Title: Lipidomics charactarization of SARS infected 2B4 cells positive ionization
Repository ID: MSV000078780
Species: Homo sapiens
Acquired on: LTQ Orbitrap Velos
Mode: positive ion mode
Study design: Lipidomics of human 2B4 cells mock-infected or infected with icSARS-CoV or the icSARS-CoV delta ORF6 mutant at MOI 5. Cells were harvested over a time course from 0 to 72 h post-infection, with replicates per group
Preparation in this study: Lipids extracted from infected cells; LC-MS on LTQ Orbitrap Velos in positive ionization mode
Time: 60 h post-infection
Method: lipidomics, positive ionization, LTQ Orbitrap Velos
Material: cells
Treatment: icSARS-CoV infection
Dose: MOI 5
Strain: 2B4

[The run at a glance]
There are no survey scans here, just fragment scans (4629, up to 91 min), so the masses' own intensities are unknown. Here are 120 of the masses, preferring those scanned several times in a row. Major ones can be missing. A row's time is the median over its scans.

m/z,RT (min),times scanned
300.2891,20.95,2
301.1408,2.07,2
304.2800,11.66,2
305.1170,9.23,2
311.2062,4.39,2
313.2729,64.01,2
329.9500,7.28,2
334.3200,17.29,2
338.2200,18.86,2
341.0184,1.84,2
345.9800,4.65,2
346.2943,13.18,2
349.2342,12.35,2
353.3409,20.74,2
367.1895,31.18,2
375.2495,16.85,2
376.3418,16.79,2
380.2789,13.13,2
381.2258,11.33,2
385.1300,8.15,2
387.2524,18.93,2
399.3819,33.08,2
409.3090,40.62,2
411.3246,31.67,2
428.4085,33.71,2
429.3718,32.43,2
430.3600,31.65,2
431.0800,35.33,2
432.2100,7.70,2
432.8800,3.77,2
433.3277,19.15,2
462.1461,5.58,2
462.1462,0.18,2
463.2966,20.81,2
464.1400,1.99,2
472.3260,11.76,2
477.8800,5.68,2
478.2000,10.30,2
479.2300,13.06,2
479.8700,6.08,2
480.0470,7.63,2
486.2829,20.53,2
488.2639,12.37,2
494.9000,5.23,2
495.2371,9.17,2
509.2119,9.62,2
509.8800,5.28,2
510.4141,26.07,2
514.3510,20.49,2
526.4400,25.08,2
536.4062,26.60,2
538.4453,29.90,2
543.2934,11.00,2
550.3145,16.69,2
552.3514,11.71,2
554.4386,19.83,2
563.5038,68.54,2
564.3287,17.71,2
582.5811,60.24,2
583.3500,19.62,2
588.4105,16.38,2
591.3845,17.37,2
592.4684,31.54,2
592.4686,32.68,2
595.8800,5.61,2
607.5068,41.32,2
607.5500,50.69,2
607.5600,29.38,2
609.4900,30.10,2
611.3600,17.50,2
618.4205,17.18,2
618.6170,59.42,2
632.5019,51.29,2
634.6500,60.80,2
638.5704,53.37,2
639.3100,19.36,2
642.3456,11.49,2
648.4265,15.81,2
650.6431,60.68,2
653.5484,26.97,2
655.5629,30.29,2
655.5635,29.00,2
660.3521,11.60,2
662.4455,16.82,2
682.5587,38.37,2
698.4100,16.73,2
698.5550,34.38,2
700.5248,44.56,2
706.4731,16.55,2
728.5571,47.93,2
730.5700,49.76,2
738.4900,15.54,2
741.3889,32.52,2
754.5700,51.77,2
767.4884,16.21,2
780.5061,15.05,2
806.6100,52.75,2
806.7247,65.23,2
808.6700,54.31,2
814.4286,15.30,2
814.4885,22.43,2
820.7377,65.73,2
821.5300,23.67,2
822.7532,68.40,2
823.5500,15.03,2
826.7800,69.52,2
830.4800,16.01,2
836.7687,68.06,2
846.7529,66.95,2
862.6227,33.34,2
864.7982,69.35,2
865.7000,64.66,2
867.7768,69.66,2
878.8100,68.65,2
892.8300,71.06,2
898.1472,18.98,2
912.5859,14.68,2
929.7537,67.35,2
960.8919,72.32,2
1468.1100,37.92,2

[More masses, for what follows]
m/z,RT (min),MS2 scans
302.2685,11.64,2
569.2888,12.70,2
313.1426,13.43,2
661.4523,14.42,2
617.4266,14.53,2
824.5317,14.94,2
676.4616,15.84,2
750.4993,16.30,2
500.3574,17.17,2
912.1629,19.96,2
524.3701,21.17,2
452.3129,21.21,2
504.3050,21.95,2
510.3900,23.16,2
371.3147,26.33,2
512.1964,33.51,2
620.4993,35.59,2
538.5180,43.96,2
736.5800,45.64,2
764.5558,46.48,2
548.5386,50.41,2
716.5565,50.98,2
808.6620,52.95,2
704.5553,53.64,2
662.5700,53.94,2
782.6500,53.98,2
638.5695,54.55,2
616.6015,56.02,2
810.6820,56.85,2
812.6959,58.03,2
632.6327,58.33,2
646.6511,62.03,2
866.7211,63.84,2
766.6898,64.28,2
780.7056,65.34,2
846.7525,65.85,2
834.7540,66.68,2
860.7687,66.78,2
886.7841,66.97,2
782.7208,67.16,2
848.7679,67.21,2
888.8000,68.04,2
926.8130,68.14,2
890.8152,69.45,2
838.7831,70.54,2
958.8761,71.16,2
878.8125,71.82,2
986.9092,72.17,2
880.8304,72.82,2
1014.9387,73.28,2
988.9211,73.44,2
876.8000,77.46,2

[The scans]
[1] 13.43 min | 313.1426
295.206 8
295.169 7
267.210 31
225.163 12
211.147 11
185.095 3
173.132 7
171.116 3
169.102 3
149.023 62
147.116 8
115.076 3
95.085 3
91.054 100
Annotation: [M+H]+ of C19H20O4; probably Benzyl butyl phthalate, CCCCOC(=O)c1ccccc1C(=O)OCc1ccccc1 or a near isomer. Likely class: Benzene and substituted derivatives.
Fragment ions:
- 225.163 C17H21+ (C2O4 lost)
- 211.147 C16H19+
- 173.132 C13H17+
- 149.023 C8H5O3+
- 147.116 C11H15+
- 91.054 C7H7+

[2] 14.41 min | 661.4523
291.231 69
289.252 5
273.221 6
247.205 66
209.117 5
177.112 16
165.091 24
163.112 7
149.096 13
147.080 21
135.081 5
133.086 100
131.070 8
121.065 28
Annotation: Tentatively CCCCCCCCCc1ccc(OCCOCCOCCOCCOCCOCCOCCOCCOCCOCCO)cc1 or a related isomer (C35H64O11, [M+H]+).
Chance of each structure for C35H64O11 [M+H]+:
- CCCCCCCCCc1ccc(OCCOCCOCCOCCOCCOCCOCCOCCOCCOCCO)cc1 (41%)
- CCCCCCCCCc1ccccc1OCCOCCOCCOCCOCCOCCOCCOCCOCCOCCO (4%)
- other (55%)
Fragment ions:
- 291.231 C19H31O2+
- 289.252 C20H33O+
- 273.221 C19H29O+
- 247.205 C17H27O+
- 209.117 C12H17O3+
- 177.112 C8H17O4+
- 165.091 C10H13O2+
- 163.112 C11H15O+
- 149.096 C10H13O+
- 147.080 C10H11O+
- 135.081 C9H11O+
- 133.086 C6H13O3+
- 131.070 C6H11O3+
- 121.065 C8H9O+

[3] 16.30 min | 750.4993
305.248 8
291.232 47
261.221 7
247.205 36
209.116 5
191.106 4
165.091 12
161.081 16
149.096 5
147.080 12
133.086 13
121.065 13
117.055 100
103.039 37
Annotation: [M+NH4]+ of C38H68O13, probably CCCCCCCCCc1ccc(OCCOCCOCCOCCOCCOCCOCCOCCOCCOCCOCC(=O)OC)cc1.
Chance of each structure for C38H68O13 [M+NH4]+:
- CCCCCCCCCc1ccc(OCCOCCOCCOCCOCCOCCOCCOCCOCCOCCOCC(=O)OC)cc1 (72%)
- CCCCCCCCCc1ccc(OCCOCCOCCOCCOCCOCCOCCOCCOCCOCCOCCC(=O)O)cc1 (5%)
- other (23%)
Fragment ions:
- 305.248 C20H33O2+
- 291.232 C19H31O2+ (*CCOCCOc1ccc(CCCCCCCCC)cc1)
- 261.221 C18H29O+
- 247.205 C17H27O+ (*CCOc1ccc(CCCCCCCCC)cc1)
- 209.116 C12H17O3+
- 191.106 C12H15O2+
- 165.091 C10H13O2+
- 161.081 C7H13O4+ (*CCOCCOCC(=O)OC)
- 149.096 C10H13O+
- 147.080 C10H11O+
- 133.086 C6H13O3+
- 121.065 C8H9O+
- 117.055 C5H9O3+ (*CCOCC(=O)OC)
- 103.039 C4H7O3+ (*COCC(=O)OC)

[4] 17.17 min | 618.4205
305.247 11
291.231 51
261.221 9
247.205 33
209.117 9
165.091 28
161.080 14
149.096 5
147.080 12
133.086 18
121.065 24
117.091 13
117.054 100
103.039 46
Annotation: Tentatively CCCCCCCCCc1ccc(OCCOCCOCCOCCOCCOCCOCCOCC(=O)OC)cc1 or a related isomer (C32H56O10, [M+NH4]+).
Chance of each structure for C32H56O10 [M+NH4]+:
- CCCCCCCCCc1ccc(OCCOCCOCCOCCOCCOCCOCCOCC(=O)OC)cc1 (35%)
- CCCCCCCCCc1ccc(OCCOCCOCCOCCOCCOCCOCCOCCC(=O)O)cc1 (23%)
- other (42%)
Fragment ions:
- 305.247 C20H33O2+
- 291.231 C19H31O2+
- 261.221 C18H29O+
- 247.205 C17H27O+
- 209.117 C12H17O3+
- 165.091 C10H13O2+
- 161.080 C7H13O4+
- 149.096 C10H13O+
- 147.080 C10H11O+
- 133.086 C6H13O3+
- 121.065 C8H9O+
- 117.091 C6H13O2+
- 117.054 C5H9O3+
- 103.039 C4H7O3+

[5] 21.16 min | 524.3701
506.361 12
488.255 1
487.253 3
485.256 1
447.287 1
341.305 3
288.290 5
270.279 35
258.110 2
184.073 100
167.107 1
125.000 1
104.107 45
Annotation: Fragments are those of a lysophosphatidylcholine. Mass fits LPC 18:0, C26H54NO7P, as [M+H]+.
Fragment ions:
- 506.361 C26H53NO6P+ (H2O lost)
- 288.290 C17H38NO2+
- 270.279 C17H36NO+
- 184.073 C5H15NO4P+
- 104.107 C5H14NO+

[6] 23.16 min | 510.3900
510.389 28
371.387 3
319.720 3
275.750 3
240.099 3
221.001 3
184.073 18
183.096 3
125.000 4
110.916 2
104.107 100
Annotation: Probably LPC O-18:0, C26H56NO6P, as [M+H]+.
Fragment ions:
- 510.389 C26H57NO6P+ precursor
- 184.073 C5H15NO4P+
- 104.107 C5H14NO+

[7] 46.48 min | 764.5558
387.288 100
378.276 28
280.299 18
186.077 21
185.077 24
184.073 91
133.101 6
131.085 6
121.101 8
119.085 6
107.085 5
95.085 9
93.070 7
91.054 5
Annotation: Level 3: PC O-36:6 | C44H78NO7P | [M+H]+.
Fragment ions:
- 387.288 C25H39O3+
- 378.276 C19H41NO4P+
- 280.299 C19H38N+
- 184.073 C5H15NO4P+
- 133.101 C10H13+
- 131.085 C10H11+
- 121.101 C9H13+
- 119.085 C9H11+
- 107.085 C8H11+
- 95.085 C7H11+
- 93.070 C7H9+
- 91.054 C7H7+

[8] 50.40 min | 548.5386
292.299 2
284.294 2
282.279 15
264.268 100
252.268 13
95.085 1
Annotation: [M+H-H2O]+ of Cer 18:1;O2/18:0, C36H71NO3 (rule-based lipid annotation). Double-bond positions are not determined.
Fragment ions:
- 282.279 C18H36NO+
- 264.268 C18H34N+
- 252.268 C17H34N+

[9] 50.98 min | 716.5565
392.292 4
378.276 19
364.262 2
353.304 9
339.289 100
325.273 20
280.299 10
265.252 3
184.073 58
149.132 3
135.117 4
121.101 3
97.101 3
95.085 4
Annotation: Lipid: PC O-32:2 (C40H78NO7P, [M+H]+).
Fragment ions:
- 378.276 C19H41NO4P+
- 353.304 C22H41O3+
- 339.289 C21H39O3+
- 325.273 C20H37O3+
- 280.299 C19H38N+
- 184.073 C5H15NO4P+

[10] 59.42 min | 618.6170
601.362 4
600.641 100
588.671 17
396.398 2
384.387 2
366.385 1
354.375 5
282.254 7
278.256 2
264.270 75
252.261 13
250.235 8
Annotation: Cer 18:1;O2/23:0, C41H81NO3, [M+H-H2O]+; ceramide by its class-specific fragments.

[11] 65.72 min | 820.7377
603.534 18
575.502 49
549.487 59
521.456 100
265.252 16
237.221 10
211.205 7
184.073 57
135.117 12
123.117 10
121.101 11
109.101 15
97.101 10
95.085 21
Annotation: triacylglycerol; TG 48:2; C51H94O6; [M+NH4]+. Sum composition; the individual chains are not resolved.
Fragment ions:
- 603.534 C39H71O4+
- 575.502 C37H67O4+
- 549.487 C35H65O4+
- 521.456 C33H61O4+
- 265.252 C18H33O+
- 237.221 C16H29O+
- 211.205 C14H27O+
- 135.117 C10H15+
- 123.117 C9H15+
- 121.101 C9H13+
- 109.101 C8H13+
- 97.101 C7H13+
- 95.085 C7H11+

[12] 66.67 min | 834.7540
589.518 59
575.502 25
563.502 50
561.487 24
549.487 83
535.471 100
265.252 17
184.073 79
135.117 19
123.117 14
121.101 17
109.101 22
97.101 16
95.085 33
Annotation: [M+NH4]+ of TG 49:2, C52H96O6 (rule-based lipid annotation). Sum composition; the individual chains are not resolved.
Fragment ions:
- 589.518 C38H69O4+
- 575.502 C37H67O4+
- 563.502 C36H67O4+
- 561.487 C36H65O4+
- 549.487 C35H65O4+
- 535.471 C34H63O4+
- 265.252 C18H33O+
- 135.117 C10H15+
- 123.117 C9H15+
- 121.101 C9H13+
- 109.101 C8H13+
- 97.101 C7H13+
- 95.085 C7H11+

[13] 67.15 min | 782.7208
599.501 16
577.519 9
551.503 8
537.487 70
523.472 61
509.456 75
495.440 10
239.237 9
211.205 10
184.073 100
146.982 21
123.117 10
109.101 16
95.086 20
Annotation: Level 3: TG 45:0 | C48H92O6 | [M+NH4]+.
Fragment ions:
- 551.503 C35H67O4+
- 537.487 C34H65O4+
- 523.472 C33H63O4+
- 509.456 C32H61O4+
- 495.440 C31H59O4+
- 239.237 C16H31O+
- 211.205 C14H27O+
- 123.117 C9H15+
- 109.101 C8H13+
- 95.086 C7H11+

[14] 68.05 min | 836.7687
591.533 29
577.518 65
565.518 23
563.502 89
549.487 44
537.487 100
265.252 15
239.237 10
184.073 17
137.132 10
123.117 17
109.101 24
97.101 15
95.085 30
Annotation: Lipid: TG 49:1 (C52H98O6, [M+NH4]+). Only the total of carbons and double bonds is known.
Fragment ions:
- 591.533 C38H71O4+
- 577.518 C37H69O4+
- 565.518 C36H69O4+
- 563.502 C36H67O4+
- 549.487 C35H65O4+
- 537.487 C34H65O4+
- 265.252 C18H33O+
- 239.237 C16H31O+
- 137.132 C10H17+
- 123.117 C9H15+
- 109.101 C8H13+
- 97.101 C7H13+
- 95.085 C7H11+

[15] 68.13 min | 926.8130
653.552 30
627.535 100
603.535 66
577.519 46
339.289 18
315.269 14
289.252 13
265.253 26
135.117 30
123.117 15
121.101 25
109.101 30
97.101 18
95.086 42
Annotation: triacylglycerol; TG 56:5; C59H104O6; [M+NH4]+.
Fragment ions:
- 653.552 C43H73O4+
- 627.535 C41H71O4+
- 603.535 C39H71O4+
- 577.519 C37H69O4+
- 339.289 C21H39O3+
- 315.269 C22H35O+
- 289.252 C20H33O+
- 265.253 C18H33O+
- 135.117 C10H15+
- 123.117 C9H15+
- 121.101 C9H13+
- 109.101 C8H13+
- 97.101 C7H13+
- 95.086 C7H11+

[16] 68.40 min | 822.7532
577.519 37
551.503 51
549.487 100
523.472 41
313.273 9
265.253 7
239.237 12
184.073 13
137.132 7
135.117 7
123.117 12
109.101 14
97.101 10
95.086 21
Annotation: Lipid: TG 48:1 (C51H96O6, [M+NH4]+).
Fragment ions:
- 577.519 C37H69O4+
- 551.503 C35H67O4+
- 549.487 C35H65O4+
- 523.472 C33H63O4+
- 313.273 C19H37O3+
- 265.253 C18H33O+
- 239.237 C16H31O+
- 137.132 C10H17+
- 135.117 C10H15+
- 123.117 C9H15+
- 109.101 C8H13+
- 97.101 C7H13+
- 95.086 C7H11+

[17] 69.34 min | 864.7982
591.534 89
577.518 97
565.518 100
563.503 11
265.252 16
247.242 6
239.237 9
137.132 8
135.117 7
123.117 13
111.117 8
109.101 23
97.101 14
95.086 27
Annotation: Level 3: TG 51:1 | C54H102O6 | [M+NH4]+. Only the total of carbons and double bonds is known.
Fragment ions:
- 591.534 C38H71O4+
- 577.518 C37H69O4+
- 565.518 C36H69O4+
- 563.503 C36H67O4+
- 265.252 C18H33O+
- 247.242 C18H31+
- 239.237 C16H31O+
- 137.132 C10H17+
- 135.117 C10H15+
- 123.117 C9H15+
- 111.117 C8H15+
- 109.101 C8H13+
- 97.101 C7H13+
- 95.086 C7H11+

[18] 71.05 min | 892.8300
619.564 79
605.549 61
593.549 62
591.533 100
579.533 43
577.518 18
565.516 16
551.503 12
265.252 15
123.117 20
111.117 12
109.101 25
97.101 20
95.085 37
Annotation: triacylglycerol; TG 53:1; C56H106O6; [M+NH4]+.
Fragment ions:
- 619.564 C40H75O4+
- 605.549 C39H73O4+
- 593.549 C38H73O4+
- 591.533 C38H71O4+
- 579.533 C37H71O4+
- 577.518 C37H69O4+
- 551.503 C35H67O4+
- 265.252 C18H33O+
- 123.117 C9H15+
- 111.117 C8H15+
- 109.101 C8H13+
- 97.101 C7H13+
- 95.085 C7H11+

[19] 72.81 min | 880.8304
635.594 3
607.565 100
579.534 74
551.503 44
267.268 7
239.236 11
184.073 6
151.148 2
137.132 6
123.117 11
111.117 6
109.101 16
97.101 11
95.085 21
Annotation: triacylglycerol; TG 52:0; C55H106O6; [M+NH4]+. Only the total of carbons and double bonds is known.
Fragment ions:
- 607.565 C39H75O4+
- 579.534 C37H71O4+
- 551.503 C35H67O4+
- 267.268 C18H35O+
- 239.236 C16H31O+
- 137.132 C10H17+
- 123.117 C9H15+
- 111.117 C8H15+
- 109.101 C8H13+
- 97.101 C7H13+
- 95.085 C7H11+

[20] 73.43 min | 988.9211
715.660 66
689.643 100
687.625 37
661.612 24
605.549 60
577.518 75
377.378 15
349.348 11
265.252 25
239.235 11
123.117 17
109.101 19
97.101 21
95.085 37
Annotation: [M+NH4]+ of TG 60:2, C63H118O6 (rule-based lipid annotation). Sum composition; the individual chains are not resolved.
Fragment ions:
- 715.660 C47H87O4+
- 689.643 C45H85O4+
- 687.625 C45H83O4+
- 661.612 C43H81O4+
- 605.549 C39H73O4+
- 577.518 C37H69O4+
- 377.378 C26H49O+
- 265.252 C18H33O+
- 123.117 C9H15+
- 109.101 C8H13+
- 97.101 C7H13+
- 95.085 C7H11+

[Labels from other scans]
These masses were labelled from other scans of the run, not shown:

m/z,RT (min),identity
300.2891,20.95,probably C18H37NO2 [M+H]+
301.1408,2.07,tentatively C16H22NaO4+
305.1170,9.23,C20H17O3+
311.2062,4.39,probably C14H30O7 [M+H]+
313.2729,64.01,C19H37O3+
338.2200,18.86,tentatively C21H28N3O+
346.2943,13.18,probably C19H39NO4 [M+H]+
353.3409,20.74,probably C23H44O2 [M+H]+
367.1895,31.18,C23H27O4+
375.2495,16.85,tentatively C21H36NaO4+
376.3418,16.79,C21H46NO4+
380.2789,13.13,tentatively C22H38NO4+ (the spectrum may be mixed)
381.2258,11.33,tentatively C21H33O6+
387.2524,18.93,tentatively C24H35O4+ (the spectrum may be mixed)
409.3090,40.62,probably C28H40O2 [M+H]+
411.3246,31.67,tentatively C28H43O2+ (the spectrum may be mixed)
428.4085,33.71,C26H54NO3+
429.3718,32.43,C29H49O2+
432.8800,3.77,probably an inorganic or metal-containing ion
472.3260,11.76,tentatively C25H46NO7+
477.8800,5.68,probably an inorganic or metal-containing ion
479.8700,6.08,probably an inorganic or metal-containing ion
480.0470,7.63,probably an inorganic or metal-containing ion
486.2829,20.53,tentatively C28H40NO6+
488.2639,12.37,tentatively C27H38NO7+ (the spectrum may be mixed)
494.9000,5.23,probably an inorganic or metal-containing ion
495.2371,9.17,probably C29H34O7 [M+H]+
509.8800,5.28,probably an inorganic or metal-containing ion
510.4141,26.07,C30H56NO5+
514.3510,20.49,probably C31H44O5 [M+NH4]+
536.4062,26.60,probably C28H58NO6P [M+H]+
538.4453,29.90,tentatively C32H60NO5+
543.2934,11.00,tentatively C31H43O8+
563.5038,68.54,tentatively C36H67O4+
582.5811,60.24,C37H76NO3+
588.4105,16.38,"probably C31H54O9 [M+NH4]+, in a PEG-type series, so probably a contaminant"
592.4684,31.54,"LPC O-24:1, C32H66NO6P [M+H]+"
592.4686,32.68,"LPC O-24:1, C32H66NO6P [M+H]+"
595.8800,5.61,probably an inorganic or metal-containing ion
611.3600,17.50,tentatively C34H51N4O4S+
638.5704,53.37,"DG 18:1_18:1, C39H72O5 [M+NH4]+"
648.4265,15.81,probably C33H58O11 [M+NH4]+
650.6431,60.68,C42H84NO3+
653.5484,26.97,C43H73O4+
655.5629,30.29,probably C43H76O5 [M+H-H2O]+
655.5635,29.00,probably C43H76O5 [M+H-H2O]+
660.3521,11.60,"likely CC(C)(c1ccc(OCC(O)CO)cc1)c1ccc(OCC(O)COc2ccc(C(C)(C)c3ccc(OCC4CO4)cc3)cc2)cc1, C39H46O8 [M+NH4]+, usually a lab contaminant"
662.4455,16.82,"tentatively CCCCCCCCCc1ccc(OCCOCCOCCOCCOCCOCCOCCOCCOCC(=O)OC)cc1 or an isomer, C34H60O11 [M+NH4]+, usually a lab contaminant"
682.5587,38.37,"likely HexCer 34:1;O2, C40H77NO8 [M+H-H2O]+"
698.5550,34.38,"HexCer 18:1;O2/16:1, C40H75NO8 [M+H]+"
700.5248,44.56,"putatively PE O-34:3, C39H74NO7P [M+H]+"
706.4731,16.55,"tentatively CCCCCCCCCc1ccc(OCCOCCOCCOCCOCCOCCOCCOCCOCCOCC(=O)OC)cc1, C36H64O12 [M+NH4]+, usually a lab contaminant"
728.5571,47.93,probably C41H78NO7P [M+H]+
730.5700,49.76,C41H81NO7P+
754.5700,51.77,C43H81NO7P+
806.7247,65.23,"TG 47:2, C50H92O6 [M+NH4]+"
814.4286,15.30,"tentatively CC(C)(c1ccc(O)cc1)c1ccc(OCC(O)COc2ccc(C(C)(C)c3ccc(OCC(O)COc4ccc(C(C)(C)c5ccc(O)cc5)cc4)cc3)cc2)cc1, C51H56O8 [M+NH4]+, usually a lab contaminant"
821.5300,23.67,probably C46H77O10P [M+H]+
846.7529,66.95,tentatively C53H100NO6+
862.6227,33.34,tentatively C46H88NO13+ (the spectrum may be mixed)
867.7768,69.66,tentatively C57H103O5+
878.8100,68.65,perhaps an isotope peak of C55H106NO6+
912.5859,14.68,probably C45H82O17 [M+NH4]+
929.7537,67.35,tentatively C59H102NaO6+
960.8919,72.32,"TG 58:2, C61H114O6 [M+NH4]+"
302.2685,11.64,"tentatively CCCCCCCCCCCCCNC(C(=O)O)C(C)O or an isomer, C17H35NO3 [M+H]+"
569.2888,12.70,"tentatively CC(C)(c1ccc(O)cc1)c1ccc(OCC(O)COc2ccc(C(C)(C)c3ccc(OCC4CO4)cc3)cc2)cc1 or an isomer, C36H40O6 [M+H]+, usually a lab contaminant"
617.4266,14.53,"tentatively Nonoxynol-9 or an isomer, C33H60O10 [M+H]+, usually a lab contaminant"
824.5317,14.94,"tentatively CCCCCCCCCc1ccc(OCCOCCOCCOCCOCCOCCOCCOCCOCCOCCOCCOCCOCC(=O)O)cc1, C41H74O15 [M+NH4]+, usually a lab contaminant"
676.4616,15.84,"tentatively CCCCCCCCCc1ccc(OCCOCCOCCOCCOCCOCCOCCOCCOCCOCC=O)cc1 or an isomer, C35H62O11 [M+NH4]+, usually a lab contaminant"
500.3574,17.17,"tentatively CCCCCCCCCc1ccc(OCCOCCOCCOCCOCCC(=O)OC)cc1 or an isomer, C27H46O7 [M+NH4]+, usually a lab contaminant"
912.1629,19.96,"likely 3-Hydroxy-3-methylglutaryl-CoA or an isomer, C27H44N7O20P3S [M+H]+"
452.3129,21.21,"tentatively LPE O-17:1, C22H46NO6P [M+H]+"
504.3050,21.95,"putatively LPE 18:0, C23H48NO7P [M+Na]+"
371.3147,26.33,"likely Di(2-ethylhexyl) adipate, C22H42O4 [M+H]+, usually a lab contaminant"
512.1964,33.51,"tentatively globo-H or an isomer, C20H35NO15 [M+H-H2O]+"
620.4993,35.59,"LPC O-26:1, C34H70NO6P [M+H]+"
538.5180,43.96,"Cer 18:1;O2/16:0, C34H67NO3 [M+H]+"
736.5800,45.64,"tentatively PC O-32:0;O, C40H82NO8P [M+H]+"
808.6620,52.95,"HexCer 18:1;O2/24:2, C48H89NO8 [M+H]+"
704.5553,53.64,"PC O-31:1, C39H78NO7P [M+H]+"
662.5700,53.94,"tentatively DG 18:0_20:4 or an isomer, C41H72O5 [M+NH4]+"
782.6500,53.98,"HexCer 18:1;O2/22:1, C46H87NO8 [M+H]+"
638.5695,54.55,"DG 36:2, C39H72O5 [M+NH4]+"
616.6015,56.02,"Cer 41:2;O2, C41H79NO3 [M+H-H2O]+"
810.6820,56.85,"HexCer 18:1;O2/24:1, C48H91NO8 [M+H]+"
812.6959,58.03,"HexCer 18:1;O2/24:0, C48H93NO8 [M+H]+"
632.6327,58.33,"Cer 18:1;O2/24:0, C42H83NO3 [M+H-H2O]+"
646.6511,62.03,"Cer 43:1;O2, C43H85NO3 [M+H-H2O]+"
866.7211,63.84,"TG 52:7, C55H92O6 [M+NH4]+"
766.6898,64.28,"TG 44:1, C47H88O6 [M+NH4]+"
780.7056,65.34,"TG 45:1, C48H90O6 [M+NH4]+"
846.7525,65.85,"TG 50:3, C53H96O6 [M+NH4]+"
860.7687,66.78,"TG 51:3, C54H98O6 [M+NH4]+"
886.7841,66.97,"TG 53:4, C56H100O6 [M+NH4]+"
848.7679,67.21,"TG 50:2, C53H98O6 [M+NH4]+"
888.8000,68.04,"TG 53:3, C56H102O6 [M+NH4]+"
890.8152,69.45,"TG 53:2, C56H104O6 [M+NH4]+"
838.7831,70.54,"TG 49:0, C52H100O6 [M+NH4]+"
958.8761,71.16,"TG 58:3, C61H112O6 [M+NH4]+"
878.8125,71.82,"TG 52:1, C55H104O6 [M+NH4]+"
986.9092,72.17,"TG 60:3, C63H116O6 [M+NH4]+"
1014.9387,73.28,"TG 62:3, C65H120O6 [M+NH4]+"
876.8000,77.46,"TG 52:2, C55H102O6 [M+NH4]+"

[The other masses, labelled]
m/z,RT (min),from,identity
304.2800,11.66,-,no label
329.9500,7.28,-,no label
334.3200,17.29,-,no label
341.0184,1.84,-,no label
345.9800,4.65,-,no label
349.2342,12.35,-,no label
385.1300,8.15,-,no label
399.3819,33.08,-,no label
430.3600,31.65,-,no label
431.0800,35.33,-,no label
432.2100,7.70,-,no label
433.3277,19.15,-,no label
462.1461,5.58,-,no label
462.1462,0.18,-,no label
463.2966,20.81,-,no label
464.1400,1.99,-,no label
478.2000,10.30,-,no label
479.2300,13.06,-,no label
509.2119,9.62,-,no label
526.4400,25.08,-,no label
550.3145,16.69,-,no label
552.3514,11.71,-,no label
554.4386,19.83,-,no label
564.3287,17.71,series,"likely a PEG-type polymer or detergent, one of a series 44.026 Da apart in neutral mass"
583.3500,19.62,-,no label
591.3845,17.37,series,"likely a PEG-type polymer or detergent, one of a series 44.026 Da apart in neutral mass"
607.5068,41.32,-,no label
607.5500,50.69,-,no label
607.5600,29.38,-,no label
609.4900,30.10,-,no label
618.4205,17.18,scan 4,"tentatively CCCCCCCCCc1ccc(OCCOCCOCCOCCOCCOCCOCCOCC(=O)OC)cc1 or an isomer, C32H56O10 [M+NH4]+, usually a lab contaminant"
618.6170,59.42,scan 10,"Cer 18:1;O2/23:0, C41H81NO3 [M+H-H2O]+"
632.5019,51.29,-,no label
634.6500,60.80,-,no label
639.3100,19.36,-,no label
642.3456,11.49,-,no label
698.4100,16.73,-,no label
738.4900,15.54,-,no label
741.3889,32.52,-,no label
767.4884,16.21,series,"likely a PEG-type polymer or detergent, one of a series 44.026 Da apart in neutral mass"
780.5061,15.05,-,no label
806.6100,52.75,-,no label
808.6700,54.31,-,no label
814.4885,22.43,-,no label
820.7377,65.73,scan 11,"TG 48:2, C51H94O6 [M+NH4]+"
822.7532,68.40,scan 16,"TG 48:1, C51H96O6 [M+NH4]+"
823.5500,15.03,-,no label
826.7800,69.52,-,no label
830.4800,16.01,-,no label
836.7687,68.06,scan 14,"TG 49:1, C52H98O6 [M+NH4]+"
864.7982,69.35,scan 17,"TG 51:1, C54H102O6 [M+NH4]+"
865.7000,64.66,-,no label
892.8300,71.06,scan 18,"TG 53:1, C56H106O6 [M+NH4]+"
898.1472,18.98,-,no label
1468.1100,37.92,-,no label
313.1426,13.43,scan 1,"likely Benzyl butyl phthalate or an isomer, C19H20O4 [M+H]+, usually a lab contaminant"
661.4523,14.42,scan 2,"tentatively CCCCCCCCCc1ccc(OCCOCCOCCOCCOCCOCCOCCOCCOCCOCCO)cc1 or an isomer, C35H64O11 [M+H]+, usually a lab contaminant"
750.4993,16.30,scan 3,"likely CCCCCCCCCc1ccc(OCCOCCOCCOCCOCCOCCOCCOCCOCCOCCOCC(=O)OC)cc1, C38H68O13 [M+NH4]+, usually a lab contaminant"
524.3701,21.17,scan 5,"LPC 18:0, C26H54NO7P [M+H]+"
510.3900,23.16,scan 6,"likely LPC O-18:0, C26H56NO6P [M+H]+"
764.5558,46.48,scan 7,"PC O-36:6, C44H78NO7P [M+H]+"
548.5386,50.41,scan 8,"Cer 18:1;O2/18:0, C36H71NO3 [M+H-H2O]+"
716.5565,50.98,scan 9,"PC O-32:2, C40H78NO7P [M+H]+"
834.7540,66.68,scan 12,"TG 49:2, C52H96O6 [M+NH4]+"
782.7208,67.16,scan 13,"TG 45:0, C48H92O6 [M+NH4]+"
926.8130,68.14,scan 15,"TG 56:5, C59H104O6 [M+NH4]+"
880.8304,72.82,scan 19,"TG 52:0, C55H106O6 [M+NH4]+"
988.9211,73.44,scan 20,"TG 60:2, C63H118O6 [M+NH4]+"

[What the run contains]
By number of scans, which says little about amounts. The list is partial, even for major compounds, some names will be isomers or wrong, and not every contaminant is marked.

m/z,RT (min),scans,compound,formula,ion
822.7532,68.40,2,TG 48:1,C51H96O6,[M+NH4]+
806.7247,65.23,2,TG 47:2,C50H92O6,[M+NH4]+
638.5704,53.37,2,DG 18:1_18:1,C39H72O5,[M+NH4]+
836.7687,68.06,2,TG 49:1,C52H98O6,[M+NH4]+
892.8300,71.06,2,TG 53:1,C56H106O6,[M+NH4]+
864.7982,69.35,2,TG 51:1,C54H102O6,[M+NH4]+
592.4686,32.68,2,LPC O-24:1,C32H66NO6P,[M+H]+
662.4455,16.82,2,"tentatively CCCCCCCCCc1ccc(OCCOCCOCCOCCOCCOCCOCCOCCOCC(=O)OC)cc1 or an isomer, usually a lab contaminant",C34H60O11,[M+NH4]+
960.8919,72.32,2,TG 58:2,C61H114O6,[M+NH4]+
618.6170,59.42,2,Cer 18:1;O2/23:0,C41H81NO3,[M+H-H2O]+
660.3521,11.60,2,"likely CC(C)(c1ccc(OCC(O)CO)cc1)c1ccc(OCC(O)COc2ccc(C(C)(C)c3ccc(OCC4CO4)cc3)cc2)cc1, usually a lab contaminant",C39H46O8,[M+NH4]+
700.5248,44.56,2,putatively PE O-34:3,C39H74NO7P,[M+H]+
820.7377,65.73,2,TG 48:2,C51H94O6,[M+NH4]+
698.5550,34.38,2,HexCer 18:1;O2/16:1,C40H75NO8,[M+H]+
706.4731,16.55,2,"tentatively CCCCCCCCCc1ccc(OCCOCCOCCOCCOCCOCCOCCOCCOCCOCC(=O)OC)cc1, usually a lab contaminant",C36H64O12,[M+NH4]+
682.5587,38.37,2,likely HexCer 34:1;O2,C40H77NO8,[M+H-H2O]+
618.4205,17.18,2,"tentatively CCCCCCCCCc1ccc(OCCOCCOCCOCCOCCOCCOCCOCC(=O)OC)cc1 or an isomer, usually a lab contaminant",C32H56O10,[M+NH4]+
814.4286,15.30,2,"tentatively CC(C)(c1ccc(O)cc1)c1ccc(OCC(O)COc2ccc(C(C)(C)c3ccc(OCC(O)COc4ccc(C(C)(C)c5ccc(O)cc5)cc4)cc3)cc2)cc1, usually a lab contaminant",C51H56O8,[M+NH4]+
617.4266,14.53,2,"tentatively Nonoxynol-9 or an isomer, usually a lab contaminant",C33H60O10,[M+H]+
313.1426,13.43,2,"likely Benzyl butyl phthalate or an isomer, usually a lab contaminant",C19H20O4,[M+H]+
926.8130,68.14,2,TG 56:5,C59H104O6,[M+NH4]+
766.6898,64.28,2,TG 44:1,C47H88O6,[M+NH4]+
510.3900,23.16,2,likely LPC O-18:0,C26H56NO6P,[M+H]+
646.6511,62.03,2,Cer 43:1;O2,C43H85NO3,[M+H-H2O]+
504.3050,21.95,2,putatively LPE 18:0,C23H48NO7P,[M+Na]+
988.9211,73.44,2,TG 60:2,C63H118O6,[M+NH4]+
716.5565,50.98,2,PC O-32:2,C40H78NO7P,[M+H]+
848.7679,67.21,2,TG 50:2,C53H98O6,[M+NH4]+
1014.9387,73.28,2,TG 62:3,C65H120O6,[M+NH4]+
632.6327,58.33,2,Cer 18:1;O2/24:0,C42H83NO3,[M+H-H2O]+
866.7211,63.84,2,TG 52:7,C55H92O6,[M+NH4]+
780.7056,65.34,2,TG 45:1,C48H90O6,[M+NH4]+
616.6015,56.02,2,Cer 41:2;O2,C41H79NO3,[M+H-H2O]+
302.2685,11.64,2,tentatively CCCCCCCCCCCCCNC(C(=O)O)C(C)O or an isomer,C17H35NO3,[M+H]+
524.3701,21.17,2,LPC 18:0,C26H54NO7P,[M+H]+
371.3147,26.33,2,"likely Di(2-ethylhexyl) adipate, usually a lab contaminant",C22H42O4,[M+H]+
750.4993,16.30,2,"likely CCCCCCCCCc1ccc(OCCOCCOCCOCCOCCOCCOCCOCCOCCOCCOCC(=O)OC)cc1, usually a lab contaminant",C38H68O13,[M+NH4]+
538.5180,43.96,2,Cer 18:1;O2/16:0,C34H67NO3,[M+H]+
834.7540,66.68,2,TG 49:2,C52H96O6,[M+NH4]+
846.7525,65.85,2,TG 50:3,C53H96O6,[M+NH4]+
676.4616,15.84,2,"tentatively CCCCCCCCCc1ccc(OCCOCCOCCOCCOCCOCCOCCOCCOCCOCC=O)cc1 or an isomer, usually a lab contaminant",C35H62O11,[M+NH4]+
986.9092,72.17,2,TG 60:3,C63H116O6,[M+NH4]+
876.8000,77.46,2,TG 52:2,C55H102O6,[M+NH4]+
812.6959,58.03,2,HexCer 18:1;O2/24:0,C48H93NO8,[M+H]+
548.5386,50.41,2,Cer 18:1;O2/18:0,C36H71NO3,[M+H-H2O]+
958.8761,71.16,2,TG 58:3,C61H112O6,[M+NH4]+
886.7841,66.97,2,TG 53:4,C56H100O6,[M+NH4]+
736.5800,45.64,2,tentatively PC O-32:0;O,C40H82NO8P,[M+H]+
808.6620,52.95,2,HexCer 18:1;O2/24:2,C48H89NO8,[M+H]+
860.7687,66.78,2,TG 51:3,C54H98O6,[M+NH4]+
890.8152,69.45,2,TG 53:2,C56H104O6,[M+NH4]+
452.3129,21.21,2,tentatively LPE O-17:1,C22H46NO6P,[M+H]+
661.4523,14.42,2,"tentatively CCCCCCCCCc1ccc(OCCOCCOCCOCCOCCOCCOCCOCCOCCOCCO)cc1 or an isomer, usually a lab contaminant",C35H64O11,[M+H]+
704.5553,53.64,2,PC O-31:1,C39H78NO7P,[M+H]+
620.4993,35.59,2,LPC O-26:1,C34H70NO6P,[M+H]+
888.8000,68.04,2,TG 53:3,C56H102O6,[M+NH4]+
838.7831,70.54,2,TG 49:0,C52H100O6,[M+NH4]+
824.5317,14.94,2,"tentatively CCCCCCCCCc1ccc(OCCOCCOCCOCCOCCOCCOCCOCCOCCOCCOCCOCCOCC(=O)O)cc1, usually a lab contaminant",C41H74O15,[M+NH4]+
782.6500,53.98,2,HexCer 18:1;O2/22:1,C46H87NO8,[M+H]+
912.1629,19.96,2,likely 3-Hydroxy-3-methylglutaryl-CoA or an isomer,C27H44N7O20P3S,[M+H]+
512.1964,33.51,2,tentatively globo-H or an isomer,C20H35NO15,[M+H-H2O]+
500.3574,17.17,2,"tentatively CCCCCCCCCc1ccc(OCCOCCOCCOCCOCCC(=O)OC)cc1 or an isomer, usually a lab contaminant",C27H46O7,[M+NH4]+
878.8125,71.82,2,TG 52:1,C55H104O6,[M+NH4]+
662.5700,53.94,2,tentatively DG 18:0_20:4 or an isomer,C41H72O5,[M+NH4]+
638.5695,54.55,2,DG 36:2,C39H72O5,[M+NH4]+
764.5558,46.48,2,PC O-36:6,C44H78NO7P,[M+H]+
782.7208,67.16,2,TG 45:0,C48H92O6,[M+NH4]+
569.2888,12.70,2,"tentatively CC(C)(c1ccc(O)cc1)c1ccc(OCC(O)COc2ccc(C(C)(C)c3ccc(OCC4CO4)cc3)cc2)cc1 or an isomer, usually a lab contaminant",C36H40O6,[M+H]+
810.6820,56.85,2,HexCer 18:1;O2/24:1,C48H91NO8,[M+H]+
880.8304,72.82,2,TG 52:0,C55H106O6,[M+NH4]+